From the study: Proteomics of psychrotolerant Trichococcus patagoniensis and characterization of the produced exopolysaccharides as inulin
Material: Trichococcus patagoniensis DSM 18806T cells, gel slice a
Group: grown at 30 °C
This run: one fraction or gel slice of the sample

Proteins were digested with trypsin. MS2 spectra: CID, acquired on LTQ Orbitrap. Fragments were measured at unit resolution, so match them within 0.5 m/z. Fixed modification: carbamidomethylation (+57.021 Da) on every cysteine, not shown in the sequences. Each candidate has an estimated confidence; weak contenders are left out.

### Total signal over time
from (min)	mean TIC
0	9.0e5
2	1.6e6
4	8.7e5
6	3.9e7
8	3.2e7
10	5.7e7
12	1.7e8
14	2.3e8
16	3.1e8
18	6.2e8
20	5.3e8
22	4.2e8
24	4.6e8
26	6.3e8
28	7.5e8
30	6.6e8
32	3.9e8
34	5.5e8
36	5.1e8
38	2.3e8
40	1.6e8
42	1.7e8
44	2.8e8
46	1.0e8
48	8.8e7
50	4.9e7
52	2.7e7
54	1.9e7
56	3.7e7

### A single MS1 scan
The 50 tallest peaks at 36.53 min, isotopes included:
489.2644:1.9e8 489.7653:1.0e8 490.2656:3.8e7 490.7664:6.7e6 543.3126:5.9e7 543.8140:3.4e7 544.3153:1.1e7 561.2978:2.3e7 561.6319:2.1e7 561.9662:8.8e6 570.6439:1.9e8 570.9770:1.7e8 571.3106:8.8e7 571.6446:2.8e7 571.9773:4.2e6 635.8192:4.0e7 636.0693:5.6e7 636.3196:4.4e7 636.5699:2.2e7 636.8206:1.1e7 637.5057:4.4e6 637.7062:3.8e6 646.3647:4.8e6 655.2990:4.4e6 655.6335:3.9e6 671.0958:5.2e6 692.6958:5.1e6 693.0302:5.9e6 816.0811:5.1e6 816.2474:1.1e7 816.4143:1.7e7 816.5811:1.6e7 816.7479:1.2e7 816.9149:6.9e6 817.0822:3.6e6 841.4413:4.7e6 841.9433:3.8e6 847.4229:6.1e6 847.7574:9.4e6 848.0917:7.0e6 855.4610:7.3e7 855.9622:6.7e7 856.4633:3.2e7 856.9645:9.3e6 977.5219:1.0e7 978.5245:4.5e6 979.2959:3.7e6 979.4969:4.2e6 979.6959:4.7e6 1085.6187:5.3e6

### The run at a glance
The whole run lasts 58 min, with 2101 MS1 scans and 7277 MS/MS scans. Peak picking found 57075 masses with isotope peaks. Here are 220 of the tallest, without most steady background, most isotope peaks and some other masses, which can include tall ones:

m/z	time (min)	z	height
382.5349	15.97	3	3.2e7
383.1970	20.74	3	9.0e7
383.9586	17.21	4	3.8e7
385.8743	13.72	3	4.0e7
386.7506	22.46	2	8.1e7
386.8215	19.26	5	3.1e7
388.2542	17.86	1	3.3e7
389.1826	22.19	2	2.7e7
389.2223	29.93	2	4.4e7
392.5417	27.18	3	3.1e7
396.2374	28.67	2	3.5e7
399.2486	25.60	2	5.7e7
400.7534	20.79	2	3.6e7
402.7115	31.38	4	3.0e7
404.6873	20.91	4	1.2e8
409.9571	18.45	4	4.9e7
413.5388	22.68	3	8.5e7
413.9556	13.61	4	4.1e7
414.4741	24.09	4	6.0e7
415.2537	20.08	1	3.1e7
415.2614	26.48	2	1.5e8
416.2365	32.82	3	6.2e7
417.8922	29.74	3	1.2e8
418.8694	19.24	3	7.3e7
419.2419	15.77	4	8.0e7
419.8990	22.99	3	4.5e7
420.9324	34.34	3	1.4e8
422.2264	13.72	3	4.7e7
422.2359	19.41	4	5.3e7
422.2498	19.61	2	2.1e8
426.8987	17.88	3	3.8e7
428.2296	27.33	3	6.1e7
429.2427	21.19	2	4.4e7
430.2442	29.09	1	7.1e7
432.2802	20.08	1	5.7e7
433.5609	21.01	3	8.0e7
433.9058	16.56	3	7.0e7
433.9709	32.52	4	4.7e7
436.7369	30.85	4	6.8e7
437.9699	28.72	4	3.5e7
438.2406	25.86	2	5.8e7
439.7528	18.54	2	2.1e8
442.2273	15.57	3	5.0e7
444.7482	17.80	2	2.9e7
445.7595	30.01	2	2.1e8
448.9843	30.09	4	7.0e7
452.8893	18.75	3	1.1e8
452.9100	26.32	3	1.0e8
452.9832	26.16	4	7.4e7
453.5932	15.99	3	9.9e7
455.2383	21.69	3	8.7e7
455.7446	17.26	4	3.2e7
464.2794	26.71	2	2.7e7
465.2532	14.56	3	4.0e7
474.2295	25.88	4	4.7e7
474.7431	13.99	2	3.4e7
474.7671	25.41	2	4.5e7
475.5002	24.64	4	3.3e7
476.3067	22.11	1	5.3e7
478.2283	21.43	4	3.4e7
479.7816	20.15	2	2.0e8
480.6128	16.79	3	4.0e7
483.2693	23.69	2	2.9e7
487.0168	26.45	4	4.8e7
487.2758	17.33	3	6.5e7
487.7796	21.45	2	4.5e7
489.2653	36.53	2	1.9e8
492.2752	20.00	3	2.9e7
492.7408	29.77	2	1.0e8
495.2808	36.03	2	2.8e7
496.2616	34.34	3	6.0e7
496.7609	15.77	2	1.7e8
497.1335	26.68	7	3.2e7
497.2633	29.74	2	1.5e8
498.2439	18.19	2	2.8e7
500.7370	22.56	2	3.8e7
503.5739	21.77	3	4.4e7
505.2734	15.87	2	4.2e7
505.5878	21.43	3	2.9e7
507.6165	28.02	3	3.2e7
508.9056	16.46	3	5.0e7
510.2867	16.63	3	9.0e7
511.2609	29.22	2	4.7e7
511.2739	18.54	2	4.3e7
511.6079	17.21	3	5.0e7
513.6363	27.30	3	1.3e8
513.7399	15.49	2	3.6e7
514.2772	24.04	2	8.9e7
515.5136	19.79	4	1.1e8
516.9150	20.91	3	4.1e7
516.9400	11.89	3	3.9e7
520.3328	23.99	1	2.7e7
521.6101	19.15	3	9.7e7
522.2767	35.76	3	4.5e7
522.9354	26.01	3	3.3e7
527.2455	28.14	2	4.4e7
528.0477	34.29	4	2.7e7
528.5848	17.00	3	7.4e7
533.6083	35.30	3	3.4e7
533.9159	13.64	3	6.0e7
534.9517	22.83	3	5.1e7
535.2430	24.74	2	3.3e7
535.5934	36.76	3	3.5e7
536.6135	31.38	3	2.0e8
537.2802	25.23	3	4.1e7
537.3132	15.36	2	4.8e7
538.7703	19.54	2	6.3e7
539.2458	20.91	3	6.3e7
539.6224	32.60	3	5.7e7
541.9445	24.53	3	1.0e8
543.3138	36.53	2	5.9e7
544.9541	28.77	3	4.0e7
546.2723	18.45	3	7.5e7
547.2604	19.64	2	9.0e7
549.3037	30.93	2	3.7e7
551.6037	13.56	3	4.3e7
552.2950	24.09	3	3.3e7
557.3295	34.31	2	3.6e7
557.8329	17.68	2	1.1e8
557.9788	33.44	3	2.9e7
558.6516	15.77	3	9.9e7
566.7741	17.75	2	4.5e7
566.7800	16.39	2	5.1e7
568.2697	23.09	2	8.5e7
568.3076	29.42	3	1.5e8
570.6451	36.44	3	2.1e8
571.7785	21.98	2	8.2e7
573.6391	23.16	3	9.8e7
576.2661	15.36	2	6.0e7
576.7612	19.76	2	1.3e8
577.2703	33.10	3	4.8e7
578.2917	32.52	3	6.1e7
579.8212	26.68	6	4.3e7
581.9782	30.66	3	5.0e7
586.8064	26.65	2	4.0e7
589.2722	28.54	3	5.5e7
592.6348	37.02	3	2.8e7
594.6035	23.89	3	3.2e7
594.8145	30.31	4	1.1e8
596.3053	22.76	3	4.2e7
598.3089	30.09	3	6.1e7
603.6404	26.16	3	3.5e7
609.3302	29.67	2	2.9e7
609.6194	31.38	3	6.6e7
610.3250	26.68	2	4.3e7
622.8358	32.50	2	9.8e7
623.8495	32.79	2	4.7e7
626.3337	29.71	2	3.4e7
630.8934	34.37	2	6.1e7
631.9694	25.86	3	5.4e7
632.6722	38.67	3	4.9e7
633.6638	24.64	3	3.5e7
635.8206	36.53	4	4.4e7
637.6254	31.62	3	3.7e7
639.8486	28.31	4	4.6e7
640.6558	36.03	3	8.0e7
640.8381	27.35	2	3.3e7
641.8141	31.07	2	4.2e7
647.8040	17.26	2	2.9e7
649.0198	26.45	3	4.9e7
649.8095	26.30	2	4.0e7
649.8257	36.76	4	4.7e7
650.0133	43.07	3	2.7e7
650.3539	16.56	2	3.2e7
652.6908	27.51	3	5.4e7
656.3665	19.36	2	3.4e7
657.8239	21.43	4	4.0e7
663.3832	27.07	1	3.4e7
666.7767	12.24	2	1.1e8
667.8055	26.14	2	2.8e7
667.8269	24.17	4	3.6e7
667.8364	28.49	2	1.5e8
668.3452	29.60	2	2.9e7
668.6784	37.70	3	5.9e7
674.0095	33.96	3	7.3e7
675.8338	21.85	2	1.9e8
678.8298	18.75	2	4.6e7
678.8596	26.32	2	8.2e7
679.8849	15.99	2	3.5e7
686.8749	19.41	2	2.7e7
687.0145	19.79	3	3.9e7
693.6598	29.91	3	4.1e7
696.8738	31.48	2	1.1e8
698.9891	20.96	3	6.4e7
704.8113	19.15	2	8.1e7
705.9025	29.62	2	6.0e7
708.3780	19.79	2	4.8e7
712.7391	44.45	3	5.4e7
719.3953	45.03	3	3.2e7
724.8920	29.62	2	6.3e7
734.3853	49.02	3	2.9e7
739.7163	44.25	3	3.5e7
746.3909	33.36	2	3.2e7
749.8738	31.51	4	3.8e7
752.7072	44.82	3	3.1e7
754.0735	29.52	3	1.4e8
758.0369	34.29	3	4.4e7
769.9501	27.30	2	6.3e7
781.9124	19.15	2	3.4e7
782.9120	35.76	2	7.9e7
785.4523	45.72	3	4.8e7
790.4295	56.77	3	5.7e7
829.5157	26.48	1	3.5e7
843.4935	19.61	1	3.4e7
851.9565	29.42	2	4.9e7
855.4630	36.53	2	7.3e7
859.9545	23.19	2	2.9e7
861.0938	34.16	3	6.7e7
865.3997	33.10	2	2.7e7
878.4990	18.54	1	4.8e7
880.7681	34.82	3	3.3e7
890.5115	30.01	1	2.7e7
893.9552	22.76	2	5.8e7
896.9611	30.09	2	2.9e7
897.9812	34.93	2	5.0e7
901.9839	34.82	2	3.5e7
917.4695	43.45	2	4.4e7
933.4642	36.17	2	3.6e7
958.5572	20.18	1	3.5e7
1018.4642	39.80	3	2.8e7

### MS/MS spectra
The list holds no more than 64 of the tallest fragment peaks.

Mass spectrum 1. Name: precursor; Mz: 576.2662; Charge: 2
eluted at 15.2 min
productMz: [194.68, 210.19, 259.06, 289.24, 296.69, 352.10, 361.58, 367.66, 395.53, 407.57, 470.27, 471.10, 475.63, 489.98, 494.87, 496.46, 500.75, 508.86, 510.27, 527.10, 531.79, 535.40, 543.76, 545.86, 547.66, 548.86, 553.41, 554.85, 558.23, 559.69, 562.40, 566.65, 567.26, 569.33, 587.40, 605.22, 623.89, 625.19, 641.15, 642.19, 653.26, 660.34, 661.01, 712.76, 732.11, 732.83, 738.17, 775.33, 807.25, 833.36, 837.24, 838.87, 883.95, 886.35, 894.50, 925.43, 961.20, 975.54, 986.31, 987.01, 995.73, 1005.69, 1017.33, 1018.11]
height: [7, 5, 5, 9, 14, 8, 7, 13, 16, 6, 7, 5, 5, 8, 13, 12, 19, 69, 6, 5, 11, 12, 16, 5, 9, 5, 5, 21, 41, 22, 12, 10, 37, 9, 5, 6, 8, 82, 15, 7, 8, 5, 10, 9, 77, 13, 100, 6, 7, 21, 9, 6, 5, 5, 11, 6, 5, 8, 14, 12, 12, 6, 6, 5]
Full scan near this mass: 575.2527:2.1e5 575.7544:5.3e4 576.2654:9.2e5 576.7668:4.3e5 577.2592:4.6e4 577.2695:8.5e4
Ion assignments:
738.17,y6+
625.19,y5+
567.26,parent-H2O++
894.50,y8+
837.24,y7+
510.27,y4+
527.10,b6+
886.35,b9-H2O+
First choice: EAGGVLDM[Oxidation]DTK (98%)

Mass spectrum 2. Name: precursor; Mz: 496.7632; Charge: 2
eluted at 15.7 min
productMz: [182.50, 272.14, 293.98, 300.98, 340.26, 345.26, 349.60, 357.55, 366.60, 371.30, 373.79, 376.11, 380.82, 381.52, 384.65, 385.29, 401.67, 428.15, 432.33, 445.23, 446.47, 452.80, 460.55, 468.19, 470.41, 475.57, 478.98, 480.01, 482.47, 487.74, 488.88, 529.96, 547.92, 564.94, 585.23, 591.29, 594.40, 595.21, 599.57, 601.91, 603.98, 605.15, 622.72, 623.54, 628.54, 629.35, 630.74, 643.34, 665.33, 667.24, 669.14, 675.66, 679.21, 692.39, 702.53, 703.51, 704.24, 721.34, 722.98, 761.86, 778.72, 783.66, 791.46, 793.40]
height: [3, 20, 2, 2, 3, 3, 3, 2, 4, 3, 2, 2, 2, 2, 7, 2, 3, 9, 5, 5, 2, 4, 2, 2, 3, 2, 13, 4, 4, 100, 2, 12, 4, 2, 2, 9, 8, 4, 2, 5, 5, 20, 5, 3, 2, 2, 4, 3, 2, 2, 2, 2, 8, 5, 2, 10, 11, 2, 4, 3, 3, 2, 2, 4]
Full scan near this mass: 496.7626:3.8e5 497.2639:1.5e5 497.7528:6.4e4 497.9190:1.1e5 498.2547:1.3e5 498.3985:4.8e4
Ion assignments:
487.74,parent-H2O++
605.15,b6-NH3+
272.14,y2+
704.24,b7-NH3+
591.29,y5+
428.15,y4+
692.39,y6+
793.40,y7+
371.30,y3+
721.34,b7+
First choice: QATTYGVPR (99%)

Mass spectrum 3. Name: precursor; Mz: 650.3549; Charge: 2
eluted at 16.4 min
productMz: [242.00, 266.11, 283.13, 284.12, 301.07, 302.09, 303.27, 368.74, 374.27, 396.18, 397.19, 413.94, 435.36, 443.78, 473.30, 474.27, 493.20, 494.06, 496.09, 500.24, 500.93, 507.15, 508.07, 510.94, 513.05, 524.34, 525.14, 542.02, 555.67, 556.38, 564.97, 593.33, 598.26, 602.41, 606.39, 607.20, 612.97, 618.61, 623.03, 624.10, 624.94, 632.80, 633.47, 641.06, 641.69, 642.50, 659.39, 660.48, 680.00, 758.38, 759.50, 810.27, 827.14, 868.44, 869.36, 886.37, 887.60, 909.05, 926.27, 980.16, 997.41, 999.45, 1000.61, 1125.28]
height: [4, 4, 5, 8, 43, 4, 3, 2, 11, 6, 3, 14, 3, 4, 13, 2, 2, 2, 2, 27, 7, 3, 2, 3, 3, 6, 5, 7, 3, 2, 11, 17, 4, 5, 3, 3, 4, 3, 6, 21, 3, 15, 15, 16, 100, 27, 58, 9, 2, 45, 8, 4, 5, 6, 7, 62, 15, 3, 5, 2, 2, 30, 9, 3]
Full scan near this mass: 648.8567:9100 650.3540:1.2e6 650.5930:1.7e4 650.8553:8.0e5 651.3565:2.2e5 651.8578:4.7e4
Ion assignments:
641.69,parent-H2O++
886.37,y8+
659.39,y6+
758.38,y7+
301.07,b3+
999.45,y9+
500.24,y9++
624.10,b6-NH3+
593.33,y11++
413.94,b4+
473.30,y4+
374.27,y3+
564.97,y10++
660.48,y6+ iso1
1000.61,y9+ iso1
759.50,y7+ iso1
284.12,b3-NH3+
869.36,y8-NH3+
868.44,y8-H2O+
396.18,b4-H2O+
602.41,y5+
283.13,b3-H2O+
926.27,b9+
443.78,y8++
810.27,b8-NH3+
624.94,b6-NH3+ iso1
474.27,y4+ iso1
997.41,b10+
First choice: NGEIQVGEVAKR (99%)

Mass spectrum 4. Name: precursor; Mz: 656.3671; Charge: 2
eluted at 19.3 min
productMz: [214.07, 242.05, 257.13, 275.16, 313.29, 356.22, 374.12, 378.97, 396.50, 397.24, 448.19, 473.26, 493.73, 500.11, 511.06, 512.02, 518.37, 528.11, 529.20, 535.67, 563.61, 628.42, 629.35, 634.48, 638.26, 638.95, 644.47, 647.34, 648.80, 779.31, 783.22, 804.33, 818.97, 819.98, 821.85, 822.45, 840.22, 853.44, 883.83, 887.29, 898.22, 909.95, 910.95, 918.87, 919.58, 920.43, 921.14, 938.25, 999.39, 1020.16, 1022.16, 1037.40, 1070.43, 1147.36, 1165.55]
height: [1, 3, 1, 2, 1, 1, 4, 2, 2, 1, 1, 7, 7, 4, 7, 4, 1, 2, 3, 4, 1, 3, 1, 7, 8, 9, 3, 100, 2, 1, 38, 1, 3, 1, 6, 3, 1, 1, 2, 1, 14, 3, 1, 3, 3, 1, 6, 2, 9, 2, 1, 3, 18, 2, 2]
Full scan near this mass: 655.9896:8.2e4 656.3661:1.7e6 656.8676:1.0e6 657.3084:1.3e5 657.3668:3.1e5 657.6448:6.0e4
Ion assignments:
647.34,parent-H2O++
783.22,y7+
1070.43,y10+
898.22,y8+
999.39,y9+
473.26,y4+
511.06,b5-H2O+
535.67,y10++
374.12,y3+
500.11,y9++
529.20,b5+
242.05,b2+
1037.40,b10+
938.25,b9+
First choice: QLATDPNVVVQK (99%)

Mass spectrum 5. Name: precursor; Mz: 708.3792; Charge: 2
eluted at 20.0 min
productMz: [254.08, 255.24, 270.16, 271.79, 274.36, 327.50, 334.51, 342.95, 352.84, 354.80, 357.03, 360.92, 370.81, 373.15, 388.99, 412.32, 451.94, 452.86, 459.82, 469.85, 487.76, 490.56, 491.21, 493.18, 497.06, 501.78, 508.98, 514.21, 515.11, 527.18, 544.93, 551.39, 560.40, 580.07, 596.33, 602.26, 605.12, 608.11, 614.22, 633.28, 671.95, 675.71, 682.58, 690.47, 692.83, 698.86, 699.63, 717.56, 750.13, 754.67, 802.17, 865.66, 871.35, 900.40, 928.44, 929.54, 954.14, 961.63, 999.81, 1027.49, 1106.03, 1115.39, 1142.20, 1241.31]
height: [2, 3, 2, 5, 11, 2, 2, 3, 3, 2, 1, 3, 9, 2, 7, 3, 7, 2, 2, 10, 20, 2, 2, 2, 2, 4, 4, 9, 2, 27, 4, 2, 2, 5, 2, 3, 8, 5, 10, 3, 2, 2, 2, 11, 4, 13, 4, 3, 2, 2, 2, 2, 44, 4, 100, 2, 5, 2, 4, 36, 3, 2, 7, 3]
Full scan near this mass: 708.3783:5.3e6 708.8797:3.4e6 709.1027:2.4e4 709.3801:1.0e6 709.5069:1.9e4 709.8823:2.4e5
Ion assignments:
928.44,y10+
871.35,y9+
1027.49,y11+
527.18,b6-H2O+
274.36,y2+
614.22,y13++ or a7+
514.21,y11++
388.99,b4+
929.54,y10+ iso1
373.15,y3+
First choice: TSTVVGPGSDAAVVR (99%)

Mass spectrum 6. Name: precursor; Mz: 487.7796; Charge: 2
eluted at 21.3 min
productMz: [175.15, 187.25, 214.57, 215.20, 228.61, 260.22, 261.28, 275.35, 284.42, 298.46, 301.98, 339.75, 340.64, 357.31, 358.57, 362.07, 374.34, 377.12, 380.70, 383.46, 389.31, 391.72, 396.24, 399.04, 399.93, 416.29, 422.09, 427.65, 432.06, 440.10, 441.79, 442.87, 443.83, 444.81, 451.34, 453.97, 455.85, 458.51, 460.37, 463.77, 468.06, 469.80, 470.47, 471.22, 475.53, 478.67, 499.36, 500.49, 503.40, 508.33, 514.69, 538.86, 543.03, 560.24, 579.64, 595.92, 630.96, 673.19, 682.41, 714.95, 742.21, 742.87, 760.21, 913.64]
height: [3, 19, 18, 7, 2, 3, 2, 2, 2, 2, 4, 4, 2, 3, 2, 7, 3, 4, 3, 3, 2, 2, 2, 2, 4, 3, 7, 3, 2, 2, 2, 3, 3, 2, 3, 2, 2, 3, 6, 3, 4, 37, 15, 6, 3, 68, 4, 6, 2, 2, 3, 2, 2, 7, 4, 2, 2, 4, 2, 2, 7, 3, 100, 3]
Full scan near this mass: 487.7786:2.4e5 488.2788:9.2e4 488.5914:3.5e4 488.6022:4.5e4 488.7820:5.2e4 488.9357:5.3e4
Ion assignments:
760.21,y7+
478.67,parent-H2O++
742.21,y7-H2O+
560.24,y5+
301.98,b3+
673.19,y6+
First choice: TLSIDAVQK (98%)

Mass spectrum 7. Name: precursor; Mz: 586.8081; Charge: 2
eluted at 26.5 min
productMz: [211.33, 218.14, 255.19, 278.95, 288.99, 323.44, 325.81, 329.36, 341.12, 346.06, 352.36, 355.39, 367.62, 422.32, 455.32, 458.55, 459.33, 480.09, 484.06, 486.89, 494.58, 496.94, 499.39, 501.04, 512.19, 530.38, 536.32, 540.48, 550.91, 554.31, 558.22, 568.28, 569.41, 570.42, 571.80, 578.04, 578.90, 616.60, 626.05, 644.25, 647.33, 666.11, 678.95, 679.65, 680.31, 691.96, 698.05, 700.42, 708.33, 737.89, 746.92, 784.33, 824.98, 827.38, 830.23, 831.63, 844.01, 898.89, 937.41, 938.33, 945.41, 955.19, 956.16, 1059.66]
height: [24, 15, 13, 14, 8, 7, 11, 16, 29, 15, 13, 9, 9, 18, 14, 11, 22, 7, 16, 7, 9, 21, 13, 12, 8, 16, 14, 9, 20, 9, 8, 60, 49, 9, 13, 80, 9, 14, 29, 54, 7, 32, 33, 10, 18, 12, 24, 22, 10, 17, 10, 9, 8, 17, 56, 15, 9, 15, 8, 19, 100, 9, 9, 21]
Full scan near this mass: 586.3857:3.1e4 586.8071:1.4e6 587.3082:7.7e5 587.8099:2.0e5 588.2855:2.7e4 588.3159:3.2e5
Ion assignments:
945.41,y8+
578.04,parent-H2O++
830.23,y7+
644.25,y6+
459.33,y4+
1059.66,y9+
938.33,b8-NH3+
827.38,b7+
530.38,y5+
218.14,y2+
346.06,y3+
512.19,b4-NH3+
937.41,b8-H2O+
First choice: LNDWNALQAK (99%)

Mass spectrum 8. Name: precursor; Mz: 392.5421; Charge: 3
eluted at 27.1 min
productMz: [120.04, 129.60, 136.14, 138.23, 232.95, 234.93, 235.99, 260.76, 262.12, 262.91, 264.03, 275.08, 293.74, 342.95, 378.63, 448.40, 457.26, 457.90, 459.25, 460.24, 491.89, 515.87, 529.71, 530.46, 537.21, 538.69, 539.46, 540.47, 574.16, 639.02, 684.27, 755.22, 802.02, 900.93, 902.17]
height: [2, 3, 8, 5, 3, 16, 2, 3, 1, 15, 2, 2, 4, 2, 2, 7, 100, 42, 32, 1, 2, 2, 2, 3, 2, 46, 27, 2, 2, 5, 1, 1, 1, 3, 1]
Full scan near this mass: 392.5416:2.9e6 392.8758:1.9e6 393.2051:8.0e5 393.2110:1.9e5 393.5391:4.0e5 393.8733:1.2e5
Ion assignments:
457.26,y8++
538.69,y9++
234.93,a2+
262.91,b2+
639.02,b6+
138.23,y2++
120.04,imm F
755.22,y6+
First choice: VYGTAFFDKK (99%)

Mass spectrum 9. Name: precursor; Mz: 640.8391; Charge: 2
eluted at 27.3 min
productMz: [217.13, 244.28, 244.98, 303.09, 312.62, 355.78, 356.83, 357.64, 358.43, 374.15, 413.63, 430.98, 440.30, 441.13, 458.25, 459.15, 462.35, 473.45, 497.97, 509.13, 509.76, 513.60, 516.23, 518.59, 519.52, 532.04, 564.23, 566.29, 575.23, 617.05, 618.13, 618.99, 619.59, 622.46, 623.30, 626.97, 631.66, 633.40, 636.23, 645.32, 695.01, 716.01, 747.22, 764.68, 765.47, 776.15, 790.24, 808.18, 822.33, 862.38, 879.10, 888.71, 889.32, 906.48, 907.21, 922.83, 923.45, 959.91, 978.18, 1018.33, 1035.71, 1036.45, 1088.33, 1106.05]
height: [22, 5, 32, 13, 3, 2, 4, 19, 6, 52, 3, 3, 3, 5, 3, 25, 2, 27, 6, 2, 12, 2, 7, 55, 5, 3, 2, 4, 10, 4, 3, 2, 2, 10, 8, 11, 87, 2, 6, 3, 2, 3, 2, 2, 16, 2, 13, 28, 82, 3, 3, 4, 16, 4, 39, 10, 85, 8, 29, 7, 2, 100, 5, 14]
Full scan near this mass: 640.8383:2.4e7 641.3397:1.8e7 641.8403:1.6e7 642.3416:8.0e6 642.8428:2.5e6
Ion assignments:
1036.45,y9+
631.66,parent-H2O++
923.45,y8+
822.33,y7+
518.59,y9++
374.15,y3+
907.21,b8+
244.98,b2+
978.18,b9+
808.18,b7+
473.45,y4+
459.15,b4+
217.13,a2+
765.47,y6+
889.32,b8-H2O+
303.09,y2+
790.24,b7-H2O+
509.76,y9-H2O++
575.23,y10++
516.23,b5+
636.23,y5+
1088.33,b10-H2O+
441.13,b4-H2O+
645.32,b6+
747.22,y6-H2O+
First choice: MILTGEYVAQR (99%)

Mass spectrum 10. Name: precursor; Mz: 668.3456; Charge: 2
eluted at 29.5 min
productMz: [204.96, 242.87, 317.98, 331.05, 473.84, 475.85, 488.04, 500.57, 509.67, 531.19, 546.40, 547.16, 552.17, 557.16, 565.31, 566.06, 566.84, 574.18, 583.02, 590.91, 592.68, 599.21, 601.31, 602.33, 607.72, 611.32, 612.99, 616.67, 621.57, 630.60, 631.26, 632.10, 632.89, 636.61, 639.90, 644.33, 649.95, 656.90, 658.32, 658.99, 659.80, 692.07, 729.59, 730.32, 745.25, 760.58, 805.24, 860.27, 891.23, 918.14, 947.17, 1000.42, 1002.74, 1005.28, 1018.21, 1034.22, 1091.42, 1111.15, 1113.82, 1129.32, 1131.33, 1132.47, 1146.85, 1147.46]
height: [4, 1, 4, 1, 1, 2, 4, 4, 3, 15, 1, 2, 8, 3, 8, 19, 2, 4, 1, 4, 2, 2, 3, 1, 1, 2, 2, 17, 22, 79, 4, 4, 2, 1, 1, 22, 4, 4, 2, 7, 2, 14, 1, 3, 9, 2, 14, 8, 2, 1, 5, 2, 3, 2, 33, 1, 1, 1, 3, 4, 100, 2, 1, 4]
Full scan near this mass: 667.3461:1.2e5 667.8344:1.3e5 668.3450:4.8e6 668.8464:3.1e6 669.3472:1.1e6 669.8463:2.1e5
Ion assignments:
1131.33,b11+
630.60,b12++
1018.21,b10+
644.33,b6+
566.06,b11++
531.19,b5+
805.24,y8+
692.07,y7+
745.25,b7+
860.27,b8+
947.17,b9+
204.96,y2+
590.91,y6+
317.98,y3+
1000.42,b10-H2O+
1005.28,y10+
1132.47,b11+ iso1
First choice: KAMSIITDSAIEG (99%)

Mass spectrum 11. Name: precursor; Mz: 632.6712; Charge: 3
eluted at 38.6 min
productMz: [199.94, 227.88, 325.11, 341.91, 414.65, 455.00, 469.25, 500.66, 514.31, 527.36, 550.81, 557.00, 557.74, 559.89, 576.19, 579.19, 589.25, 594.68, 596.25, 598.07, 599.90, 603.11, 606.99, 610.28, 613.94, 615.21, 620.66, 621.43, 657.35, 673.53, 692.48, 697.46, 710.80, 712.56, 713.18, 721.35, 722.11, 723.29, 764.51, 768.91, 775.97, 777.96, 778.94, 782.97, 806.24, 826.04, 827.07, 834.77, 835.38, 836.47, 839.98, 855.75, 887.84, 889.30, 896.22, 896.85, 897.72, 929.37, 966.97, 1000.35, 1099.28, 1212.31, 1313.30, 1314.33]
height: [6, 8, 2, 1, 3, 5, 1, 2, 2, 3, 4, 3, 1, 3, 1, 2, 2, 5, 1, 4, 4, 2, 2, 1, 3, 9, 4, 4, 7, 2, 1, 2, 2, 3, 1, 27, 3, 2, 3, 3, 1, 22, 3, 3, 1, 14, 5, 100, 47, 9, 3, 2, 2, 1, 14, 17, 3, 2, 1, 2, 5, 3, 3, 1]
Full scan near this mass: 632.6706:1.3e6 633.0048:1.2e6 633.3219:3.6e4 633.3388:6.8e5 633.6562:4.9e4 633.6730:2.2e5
Ion assignments:
834.77,y16++
721.35,y14++
777.96,y15++
826.04,b16++ or y16-H2O++
896.22,b8+
227.88,b2+
657.35,y13++
199.94,a2+
1099.28,y11+
455.00,b4+
1212.31,y12+
1000.35,y10+
929.37,y9+
341.91,b3+
First choice: NLNIQTIVAATESGHTAR (99%)

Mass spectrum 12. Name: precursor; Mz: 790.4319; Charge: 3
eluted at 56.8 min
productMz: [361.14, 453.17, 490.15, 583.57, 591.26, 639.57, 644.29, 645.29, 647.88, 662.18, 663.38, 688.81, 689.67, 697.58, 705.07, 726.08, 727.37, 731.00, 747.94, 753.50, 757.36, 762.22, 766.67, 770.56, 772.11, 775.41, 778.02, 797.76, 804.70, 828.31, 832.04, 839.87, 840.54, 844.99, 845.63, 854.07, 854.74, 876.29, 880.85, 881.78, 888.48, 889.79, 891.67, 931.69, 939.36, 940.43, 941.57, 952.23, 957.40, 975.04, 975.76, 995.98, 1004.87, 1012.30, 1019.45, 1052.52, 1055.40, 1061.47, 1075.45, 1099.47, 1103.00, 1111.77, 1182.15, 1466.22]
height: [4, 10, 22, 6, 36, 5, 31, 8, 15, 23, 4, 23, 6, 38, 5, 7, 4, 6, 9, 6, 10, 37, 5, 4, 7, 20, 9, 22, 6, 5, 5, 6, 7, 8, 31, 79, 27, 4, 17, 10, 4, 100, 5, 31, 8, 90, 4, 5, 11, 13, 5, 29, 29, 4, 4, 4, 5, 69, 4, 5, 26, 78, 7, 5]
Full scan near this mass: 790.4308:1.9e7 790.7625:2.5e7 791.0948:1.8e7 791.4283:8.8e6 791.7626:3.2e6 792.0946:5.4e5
Ion assignments:
889.79,b17++
940.43,b18++
854.07,b16++
1111.77,b21++
1061.47,b20++
697.58,b13++
762.22,b14++
591.26,y5+
845.63,b16-H2O++
644.29,y6-H2O+
1004.87,b19++
995.98,b19-H2O++
1103.00,b21-H2O++
662.18,y6+
688.81,b13-H2O++
490.15,y4+
797.76,b15++
775.41,y7+
880.85,y17++ or b17-H2O++
957.40,y9-H2O+
757.36,y7-H2O+
453.17,a4+
828.31,y8-H2O+
1052.52,b20-H2O++
361.14,y3+
663.38,y6+ iso1
First choice: YLGFKGNTTAELVEALATEITK (99%)

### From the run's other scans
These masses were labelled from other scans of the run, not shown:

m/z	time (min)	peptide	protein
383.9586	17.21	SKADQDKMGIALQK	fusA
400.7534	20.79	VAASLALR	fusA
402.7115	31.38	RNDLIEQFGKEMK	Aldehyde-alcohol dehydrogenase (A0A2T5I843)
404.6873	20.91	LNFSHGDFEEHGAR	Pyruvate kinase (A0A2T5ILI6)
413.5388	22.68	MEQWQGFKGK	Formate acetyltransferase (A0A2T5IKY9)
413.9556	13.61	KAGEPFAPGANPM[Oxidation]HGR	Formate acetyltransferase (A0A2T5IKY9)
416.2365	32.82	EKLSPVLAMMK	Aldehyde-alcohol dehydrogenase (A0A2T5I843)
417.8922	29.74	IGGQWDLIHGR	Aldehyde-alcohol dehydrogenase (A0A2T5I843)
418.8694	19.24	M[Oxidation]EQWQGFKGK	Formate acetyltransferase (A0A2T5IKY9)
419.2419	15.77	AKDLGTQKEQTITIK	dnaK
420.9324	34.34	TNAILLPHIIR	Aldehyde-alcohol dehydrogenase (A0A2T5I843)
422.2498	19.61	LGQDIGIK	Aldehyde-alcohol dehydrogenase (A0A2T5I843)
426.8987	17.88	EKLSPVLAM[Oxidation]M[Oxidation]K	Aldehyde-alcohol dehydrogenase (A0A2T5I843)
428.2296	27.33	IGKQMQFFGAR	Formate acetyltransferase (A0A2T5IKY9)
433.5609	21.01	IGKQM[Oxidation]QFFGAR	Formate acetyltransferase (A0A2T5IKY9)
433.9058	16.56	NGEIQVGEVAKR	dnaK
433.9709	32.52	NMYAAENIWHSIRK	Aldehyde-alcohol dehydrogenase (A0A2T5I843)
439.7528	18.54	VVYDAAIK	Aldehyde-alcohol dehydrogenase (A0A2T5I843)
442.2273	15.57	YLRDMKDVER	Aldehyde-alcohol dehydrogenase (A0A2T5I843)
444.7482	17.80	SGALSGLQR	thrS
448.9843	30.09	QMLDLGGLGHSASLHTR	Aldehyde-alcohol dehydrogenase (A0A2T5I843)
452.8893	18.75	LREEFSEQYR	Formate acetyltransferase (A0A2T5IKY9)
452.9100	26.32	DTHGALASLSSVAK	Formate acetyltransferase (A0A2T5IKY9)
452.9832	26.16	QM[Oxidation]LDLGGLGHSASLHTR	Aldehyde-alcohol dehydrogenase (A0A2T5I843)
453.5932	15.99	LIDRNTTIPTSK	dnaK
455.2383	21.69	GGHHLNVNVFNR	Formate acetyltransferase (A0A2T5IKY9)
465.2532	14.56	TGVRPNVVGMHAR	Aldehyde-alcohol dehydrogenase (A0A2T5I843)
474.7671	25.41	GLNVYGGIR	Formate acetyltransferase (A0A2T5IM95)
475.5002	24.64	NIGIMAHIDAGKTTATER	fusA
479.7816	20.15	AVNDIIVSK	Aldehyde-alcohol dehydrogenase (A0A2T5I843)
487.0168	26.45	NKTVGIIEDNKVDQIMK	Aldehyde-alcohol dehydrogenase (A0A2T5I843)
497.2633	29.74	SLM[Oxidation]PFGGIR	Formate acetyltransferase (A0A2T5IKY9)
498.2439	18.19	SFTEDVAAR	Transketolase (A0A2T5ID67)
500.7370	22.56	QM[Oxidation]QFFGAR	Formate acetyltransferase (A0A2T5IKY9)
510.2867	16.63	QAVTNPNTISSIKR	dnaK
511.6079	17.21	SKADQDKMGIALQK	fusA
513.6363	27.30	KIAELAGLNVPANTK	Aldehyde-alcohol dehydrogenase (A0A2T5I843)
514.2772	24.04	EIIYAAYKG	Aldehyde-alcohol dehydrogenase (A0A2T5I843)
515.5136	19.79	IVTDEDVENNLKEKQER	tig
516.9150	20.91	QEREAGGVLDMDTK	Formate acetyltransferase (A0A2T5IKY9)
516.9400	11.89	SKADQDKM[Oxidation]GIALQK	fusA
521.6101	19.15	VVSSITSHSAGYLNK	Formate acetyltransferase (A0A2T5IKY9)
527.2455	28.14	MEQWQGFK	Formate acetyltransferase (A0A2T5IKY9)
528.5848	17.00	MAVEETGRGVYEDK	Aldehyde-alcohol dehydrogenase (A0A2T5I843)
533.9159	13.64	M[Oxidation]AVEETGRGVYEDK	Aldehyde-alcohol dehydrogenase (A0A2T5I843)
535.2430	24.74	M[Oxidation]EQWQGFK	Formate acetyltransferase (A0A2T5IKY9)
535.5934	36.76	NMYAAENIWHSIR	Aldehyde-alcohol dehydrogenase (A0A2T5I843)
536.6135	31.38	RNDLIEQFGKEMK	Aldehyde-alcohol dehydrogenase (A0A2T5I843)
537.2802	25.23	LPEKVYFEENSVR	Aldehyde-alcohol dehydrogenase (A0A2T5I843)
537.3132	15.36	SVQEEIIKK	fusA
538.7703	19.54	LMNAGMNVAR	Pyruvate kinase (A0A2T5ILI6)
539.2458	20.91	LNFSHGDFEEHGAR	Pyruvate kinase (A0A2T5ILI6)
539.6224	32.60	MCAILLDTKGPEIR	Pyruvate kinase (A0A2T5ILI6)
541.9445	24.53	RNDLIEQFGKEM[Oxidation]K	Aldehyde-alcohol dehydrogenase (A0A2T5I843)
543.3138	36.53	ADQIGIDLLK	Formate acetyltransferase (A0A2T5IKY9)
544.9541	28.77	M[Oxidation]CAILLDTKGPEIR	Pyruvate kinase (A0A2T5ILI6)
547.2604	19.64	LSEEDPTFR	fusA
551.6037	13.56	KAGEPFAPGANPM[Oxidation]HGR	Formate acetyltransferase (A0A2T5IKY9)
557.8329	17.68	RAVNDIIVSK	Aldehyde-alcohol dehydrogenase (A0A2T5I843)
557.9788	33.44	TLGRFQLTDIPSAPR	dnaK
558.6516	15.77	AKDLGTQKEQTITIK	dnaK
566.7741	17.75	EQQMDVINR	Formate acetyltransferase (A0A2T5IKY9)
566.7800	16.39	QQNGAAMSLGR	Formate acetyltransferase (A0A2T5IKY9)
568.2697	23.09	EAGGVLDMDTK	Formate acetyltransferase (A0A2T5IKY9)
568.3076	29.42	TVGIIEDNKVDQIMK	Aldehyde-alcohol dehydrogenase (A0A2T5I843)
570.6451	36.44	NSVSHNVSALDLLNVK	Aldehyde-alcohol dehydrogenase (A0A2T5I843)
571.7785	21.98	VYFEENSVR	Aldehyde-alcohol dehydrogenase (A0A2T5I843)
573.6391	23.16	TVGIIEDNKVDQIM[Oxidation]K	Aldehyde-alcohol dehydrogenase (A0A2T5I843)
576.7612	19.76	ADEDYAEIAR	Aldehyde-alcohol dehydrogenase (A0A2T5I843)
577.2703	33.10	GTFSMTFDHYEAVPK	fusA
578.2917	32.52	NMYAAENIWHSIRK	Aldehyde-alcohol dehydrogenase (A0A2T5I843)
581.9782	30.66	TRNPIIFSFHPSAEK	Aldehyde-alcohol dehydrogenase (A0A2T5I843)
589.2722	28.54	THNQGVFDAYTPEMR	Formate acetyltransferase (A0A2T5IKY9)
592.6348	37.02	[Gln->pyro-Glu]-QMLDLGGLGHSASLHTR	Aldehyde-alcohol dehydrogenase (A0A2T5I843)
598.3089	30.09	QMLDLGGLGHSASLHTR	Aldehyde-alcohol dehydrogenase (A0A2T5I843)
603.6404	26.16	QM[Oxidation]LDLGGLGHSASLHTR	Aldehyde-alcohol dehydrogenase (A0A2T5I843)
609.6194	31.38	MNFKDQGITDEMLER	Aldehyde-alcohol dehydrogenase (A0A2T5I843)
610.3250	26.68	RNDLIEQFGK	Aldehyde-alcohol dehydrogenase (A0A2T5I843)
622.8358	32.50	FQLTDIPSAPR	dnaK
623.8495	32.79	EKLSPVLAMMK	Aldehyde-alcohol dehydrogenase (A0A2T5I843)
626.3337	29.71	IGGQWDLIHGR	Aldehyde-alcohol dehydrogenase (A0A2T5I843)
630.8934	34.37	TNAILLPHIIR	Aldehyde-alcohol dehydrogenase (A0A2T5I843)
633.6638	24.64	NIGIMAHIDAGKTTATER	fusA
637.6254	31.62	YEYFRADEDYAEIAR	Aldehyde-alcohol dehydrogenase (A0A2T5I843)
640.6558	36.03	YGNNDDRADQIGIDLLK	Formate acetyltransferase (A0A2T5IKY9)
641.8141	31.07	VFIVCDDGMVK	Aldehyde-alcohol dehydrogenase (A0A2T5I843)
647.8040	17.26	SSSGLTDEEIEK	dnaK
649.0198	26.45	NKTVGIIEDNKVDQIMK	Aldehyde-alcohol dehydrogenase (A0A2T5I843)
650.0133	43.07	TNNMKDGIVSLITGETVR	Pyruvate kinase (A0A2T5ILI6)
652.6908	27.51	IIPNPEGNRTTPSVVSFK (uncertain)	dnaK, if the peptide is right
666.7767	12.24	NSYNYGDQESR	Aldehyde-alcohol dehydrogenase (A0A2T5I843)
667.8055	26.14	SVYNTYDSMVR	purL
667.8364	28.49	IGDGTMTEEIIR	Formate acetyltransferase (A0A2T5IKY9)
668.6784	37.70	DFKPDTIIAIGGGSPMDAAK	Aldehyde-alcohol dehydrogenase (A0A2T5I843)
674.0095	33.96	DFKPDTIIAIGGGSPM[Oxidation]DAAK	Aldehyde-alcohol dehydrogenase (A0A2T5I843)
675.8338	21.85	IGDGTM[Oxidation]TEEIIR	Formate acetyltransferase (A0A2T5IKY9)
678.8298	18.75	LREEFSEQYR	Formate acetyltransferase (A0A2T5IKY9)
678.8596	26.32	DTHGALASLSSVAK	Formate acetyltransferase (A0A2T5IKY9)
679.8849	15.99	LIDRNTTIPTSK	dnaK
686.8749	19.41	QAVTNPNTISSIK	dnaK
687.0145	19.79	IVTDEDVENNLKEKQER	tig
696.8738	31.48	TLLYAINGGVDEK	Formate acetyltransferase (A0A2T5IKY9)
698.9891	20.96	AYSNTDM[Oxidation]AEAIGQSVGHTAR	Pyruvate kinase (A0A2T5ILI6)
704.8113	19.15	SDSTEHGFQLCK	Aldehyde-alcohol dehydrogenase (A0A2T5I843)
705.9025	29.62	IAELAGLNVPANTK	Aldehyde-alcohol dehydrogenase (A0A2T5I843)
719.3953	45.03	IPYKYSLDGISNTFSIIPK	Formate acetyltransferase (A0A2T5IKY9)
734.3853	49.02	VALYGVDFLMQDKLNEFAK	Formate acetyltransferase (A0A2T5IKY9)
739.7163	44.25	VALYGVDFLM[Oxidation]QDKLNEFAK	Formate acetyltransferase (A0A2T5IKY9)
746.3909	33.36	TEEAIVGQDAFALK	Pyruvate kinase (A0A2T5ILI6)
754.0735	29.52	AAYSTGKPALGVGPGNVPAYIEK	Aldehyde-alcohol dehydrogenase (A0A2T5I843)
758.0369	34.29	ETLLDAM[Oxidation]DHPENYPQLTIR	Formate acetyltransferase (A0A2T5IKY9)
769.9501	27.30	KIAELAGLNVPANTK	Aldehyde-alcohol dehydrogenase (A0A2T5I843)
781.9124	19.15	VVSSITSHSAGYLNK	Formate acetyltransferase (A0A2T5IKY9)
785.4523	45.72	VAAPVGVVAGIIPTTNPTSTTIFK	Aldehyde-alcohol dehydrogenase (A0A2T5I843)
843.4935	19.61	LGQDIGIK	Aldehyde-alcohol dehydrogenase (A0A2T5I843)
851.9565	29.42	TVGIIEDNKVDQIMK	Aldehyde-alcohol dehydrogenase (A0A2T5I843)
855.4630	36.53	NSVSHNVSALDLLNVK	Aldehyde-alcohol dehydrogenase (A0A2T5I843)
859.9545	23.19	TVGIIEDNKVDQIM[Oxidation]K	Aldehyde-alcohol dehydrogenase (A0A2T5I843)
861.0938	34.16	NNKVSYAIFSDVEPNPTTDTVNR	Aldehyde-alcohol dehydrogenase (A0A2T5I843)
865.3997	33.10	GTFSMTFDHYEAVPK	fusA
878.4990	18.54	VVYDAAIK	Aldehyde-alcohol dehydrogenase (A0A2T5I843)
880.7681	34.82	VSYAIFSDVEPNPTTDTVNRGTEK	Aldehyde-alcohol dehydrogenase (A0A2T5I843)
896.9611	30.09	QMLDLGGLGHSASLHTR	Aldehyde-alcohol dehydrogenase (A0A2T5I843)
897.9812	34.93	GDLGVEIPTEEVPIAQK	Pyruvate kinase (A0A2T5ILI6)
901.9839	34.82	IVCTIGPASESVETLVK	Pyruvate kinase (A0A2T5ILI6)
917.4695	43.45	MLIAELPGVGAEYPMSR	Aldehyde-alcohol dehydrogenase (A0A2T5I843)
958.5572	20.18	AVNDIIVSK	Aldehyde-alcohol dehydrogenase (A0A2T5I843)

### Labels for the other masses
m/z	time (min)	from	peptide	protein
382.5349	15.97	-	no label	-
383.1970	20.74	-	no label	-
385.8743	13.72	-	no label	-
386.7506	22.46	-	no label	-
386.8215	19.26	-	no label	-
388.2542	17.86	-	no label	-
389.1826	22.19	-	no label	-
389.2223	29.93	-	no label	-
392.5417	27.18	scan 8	VYGTAFFDKK	thrS
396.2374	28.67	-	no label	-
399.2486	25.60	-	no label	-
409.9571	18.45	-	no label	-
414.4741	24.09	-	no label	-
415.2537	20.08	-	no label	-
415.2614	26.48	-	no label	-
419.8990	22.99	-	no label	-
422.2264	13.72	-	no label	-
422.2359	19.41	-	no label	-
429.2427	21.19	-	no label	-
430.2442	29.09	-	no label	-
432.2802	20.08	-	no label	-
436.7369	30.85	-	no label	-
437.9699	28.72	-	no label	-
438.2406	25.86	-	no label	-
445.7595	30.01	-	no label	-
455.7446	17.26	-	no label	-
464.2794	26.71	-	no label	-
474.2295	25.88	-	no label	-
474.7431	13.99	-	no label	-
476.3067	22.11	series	probably an ethoxylated polymer, one of a series with steps of C2H4O	-
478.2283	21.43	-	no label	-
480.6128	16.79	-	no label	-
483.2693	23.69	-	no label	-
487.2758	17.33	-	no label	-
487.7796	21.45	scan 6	TLSIDAVQK	Transketolase (A0A2T5ID67)
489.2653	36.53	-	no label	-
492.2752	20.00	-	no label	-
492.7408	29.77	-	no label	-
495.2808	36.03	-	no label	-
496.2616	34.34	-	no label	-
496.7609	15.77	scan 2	QATTYGVPR	fusA
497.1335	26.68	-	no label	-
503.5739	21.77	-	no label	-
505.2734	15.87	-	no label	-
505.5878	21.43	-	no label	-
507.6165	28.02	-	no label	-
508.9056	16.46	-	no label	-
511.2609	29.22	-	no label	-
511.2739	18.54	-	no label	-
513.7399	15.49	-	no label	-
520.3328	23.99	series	probably an ethoxylated polymer, one of a series with steps of C2H4O	-
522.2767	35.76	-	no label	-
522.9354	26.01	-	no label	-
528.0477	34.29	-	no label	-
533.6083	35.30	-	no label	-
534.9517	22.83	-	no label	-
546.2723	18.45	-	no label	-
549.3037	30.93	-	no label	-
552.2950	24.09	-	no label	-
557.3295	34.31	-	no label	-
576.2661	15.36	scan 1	EAGGVLDM[Oxidation]DTK	Formate acetyltransferase (A0A2T5IKY9)
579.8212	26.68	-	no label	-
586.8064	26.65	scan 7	LNDWNALQAK	Formate acetyltransferase (A0A2T5IM95)
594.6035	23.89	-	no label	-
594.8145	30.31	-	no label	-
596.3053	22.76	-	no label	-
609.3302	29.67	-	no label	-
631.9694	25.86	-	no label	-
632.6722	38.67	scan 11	NLNIQTIVAATESGHTAR	Pyruvate kinase (A0A2T5ILI6)
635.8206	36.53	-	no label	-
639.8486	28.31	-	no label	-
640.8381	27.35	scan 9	MILTGEYVAQR	Oligopeptide transport system substrate-binding protein (A0A2T5IKW5)
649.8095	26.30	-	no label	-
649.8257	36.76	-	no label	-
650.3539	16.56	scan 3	NGEIQVGEVAKR	dnaK
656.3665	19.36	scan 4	QLATDPNVVVQK	Peptide/nickel transport system substrate-binding protein/oligopeptide transport system substrate-binding protein (A0A2T5IKX0)
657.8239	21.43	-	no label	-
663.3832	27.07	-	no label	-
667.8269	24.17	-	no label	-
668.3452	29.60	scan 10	KAMSIITDSAIEG	tig
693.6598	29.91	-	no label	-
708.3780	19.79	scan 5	TSTVVGPGSDAAVVR	purL
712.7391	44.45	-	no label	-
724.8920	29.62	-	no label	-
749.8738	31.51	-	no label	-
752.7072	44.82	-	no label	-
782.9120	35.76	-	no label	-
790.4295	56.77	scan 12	YLGFKGNTTAELVEALATEITK	Aldehyde-alcohol dehydrogenase (A0A2T5I843)
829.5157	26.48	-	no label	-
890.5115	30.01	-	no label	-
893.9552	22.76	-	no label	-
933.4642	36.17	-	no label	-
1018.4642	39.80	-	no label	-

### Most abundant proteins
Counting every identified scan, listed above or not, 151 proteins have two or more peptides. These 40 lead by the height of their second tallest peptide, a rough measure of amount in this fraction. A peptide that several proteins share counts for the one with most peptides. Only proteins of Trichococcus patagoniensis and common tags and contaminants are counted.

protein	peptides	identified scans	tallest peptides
Aldehyde-alcohol dehydrogenase (C8U37_1337, A0A2T5I843)	123	292	2.1e8 2.1e8 2.0e8
Formate acetyltransferase (C8U37_10827, A0A2T5IKY9)	79	189	2.2e8 1.9e8 1.5e8
Chaperone protein DnaK (dnaK, A0A2T5ILN3)	48	97	9.9e7 9.9e7 9.8e7
Elongation factor G (fusA, A0A2T5IP98)	71	130	1.7e8 9.0e7 5.0e7
Pyruvate kinase (C8U37_10753, A0A2T5ILI6)	49	93	6.4e7 6.3e7 6.3e7
Formate acetyltransferase (C8U37_10680, A0A2T5IM95)	56	92	4.9e7 4.5e7 4.0e7
Oligopeptide transport system substrate-binding protein (C8U37_10833, A0A2T5IKW5)	23	33	3.7e7 3.3e7 2.6e7
Trigger factor (tig, A0A2T5ILQ5)	25	47	3.9e7 2.9e7 2.4e7
Threonine--tRNA ligase (thrS, A0A2T5IQX5)	20	30	3.1e7 2.9e7 1.6e7
Phosphoribosylformylglycinamidine synthase subunit PurL (purL, A0A2T5IIH5)	35	65	4.8e7 2.8e7 2.8e7
Transketolase (C8U37_12017, A0A2T5ID67)	23	34	4.5e7 2.8e7 1.6e7
P-type Ca(2+) transporter (C8U37_10563, A0A2T5IMW7)	37	59	2.5e7 2.3e7 1.7e7
Peptide/nickel transport system substrate-binding protein/oligopeptide transport system substrate-binding protein (C8U37_10839, A0A2T5IKX0)	16	22	3.4e7 2.3e7 1.0e7
Phosphoenolpyruvate-protein phosphotransferase (C8U37_10192, A0A2T5IR09)	39	64	2.5e7 1.9e7 1.5e7
Polyribonucleotide nucleotidyltransferase (pnp, A0A2T5IRH4)	36	51	2.1e7 1.8e7 1.2e7
Alanine--tRNA ligase (alaS, A0A2T5IR94)	28	33	1.6e7 1.4e7 5.7e6
V-type ATP synthase alpha chain (atpA, A0A2T5IRF4)	21	43	1.8e7 1.3e7 7.9e6
Isoleucine--tRNA ligase (ileS, A0A2T5IR36)	32	37	2.0e7 1.3e7 1.1e7
Large ribosomal subunit assembly factor BipA (bipA, A0A2T5IRC9)	31	61	1.9e7 1.2e7 1.1e7
Valine--tRNA ligase (valS, A0A2T5IR62)	31	44	1.2e7 1.1e7 9.7e6
Glutamate synthase (NADH) large subunit (C8U37_10539, A0A2T5IMV9)	52	69	1.0e7 1.0e7 7.8e6
1,4-alpha-glucan branching enzyme GlgB (glgB, A0A2T5IN37)	20	26	1.3e7 9.7e6 6.7e6
ATP-dependent zinc metalloprotease FtsH (ftsH, A0A2T5IPB1)	26	31	1.1e7 9.4e6 8.6e6
Amino acid ABC transporter substrate-binding protein (PAAT family) /amino acid ABC transporter membrane protein (PAAT family) (C8U37_12315, A0A2T5IBW2)	14	19	2.4e7 8.7e6 7.9e6
Translation initiation factor IF-2 (infB, A0A2T5IKA0)	34	47	1.7e7 8.6e6 8.1e6
Aconitate hydratase (C8U37_101223, A0A2T5IRD3)	29	43	1.1e7 7.8e6 7.5e6
Protein translocase subunit SecA (secA, A0A2T5IMH3)	50	61	1.2e7 6.4e6 3.3e6
Aspartate--tRNA ligase (aspS, A0A2T5IKC0)	21	30	9.4e6 5.9e6 4.0e6
DNA-directed RNA polymerase subunit beta' (rpoC, A0A2T5IJC0)	37	44	8.8e6 5.0e6 4.8e6
DNA gyrase subunit A (gyrA, A0A2T5IIJ2)	14	16	7.0e6 4.9e6 1.7e6
3-oxoacyl-[acyl-carrier-protein] reductase (C8U37_10975, A0A2T5IKF3)	7	7	5.1e6 4.9e6 2.7e6
Glycine--tRNA ligase beta subunit (glyS, A0A2T5IKB5)	18	22	7.9e6 4.8e6 2.8e6
CTP synthase (pyrG, A0A2T5IF39)	16	17	5.4e6 4.8e6 4.3e6
DhaL domain-containing protein (C8U37_12628, A0A2T5IAE7)	19	27	1.0e7 4.5e6 4.2e6
Pyruvate carboxylase (C8U37_10548, A0A2T5IMW3)	26	32	4.4e6 4.4e6 1.9e6
Phenylalanine--tRNA ligase beta subunit (pheT, A0A2T5IKM8)	27	38	6.2e6 4.2e6 4.1e6
Methionine--tRNA ligase (metG, A0A2T5IPC9)	26	37	1.1e7 4.2e6 4.2e6
Ribonucleoside-triphosphate reductase class III catalytic subunit (C8U37_11194, A0A2T5IJN1)	14	17	4.5e6 4.2e6 3.7e6
Keratin, type II cytoskeletal 1 (KRT1, P04264, Homo sapiens), a common contaminant	16	16	5.2e6 4.2e6 2.4e6
N-acetylmuramoyl-L-alanine amidase (C8U37_102149, A0A2T5IQF5)	8	9	4.7e6 4.1e6 3.1e6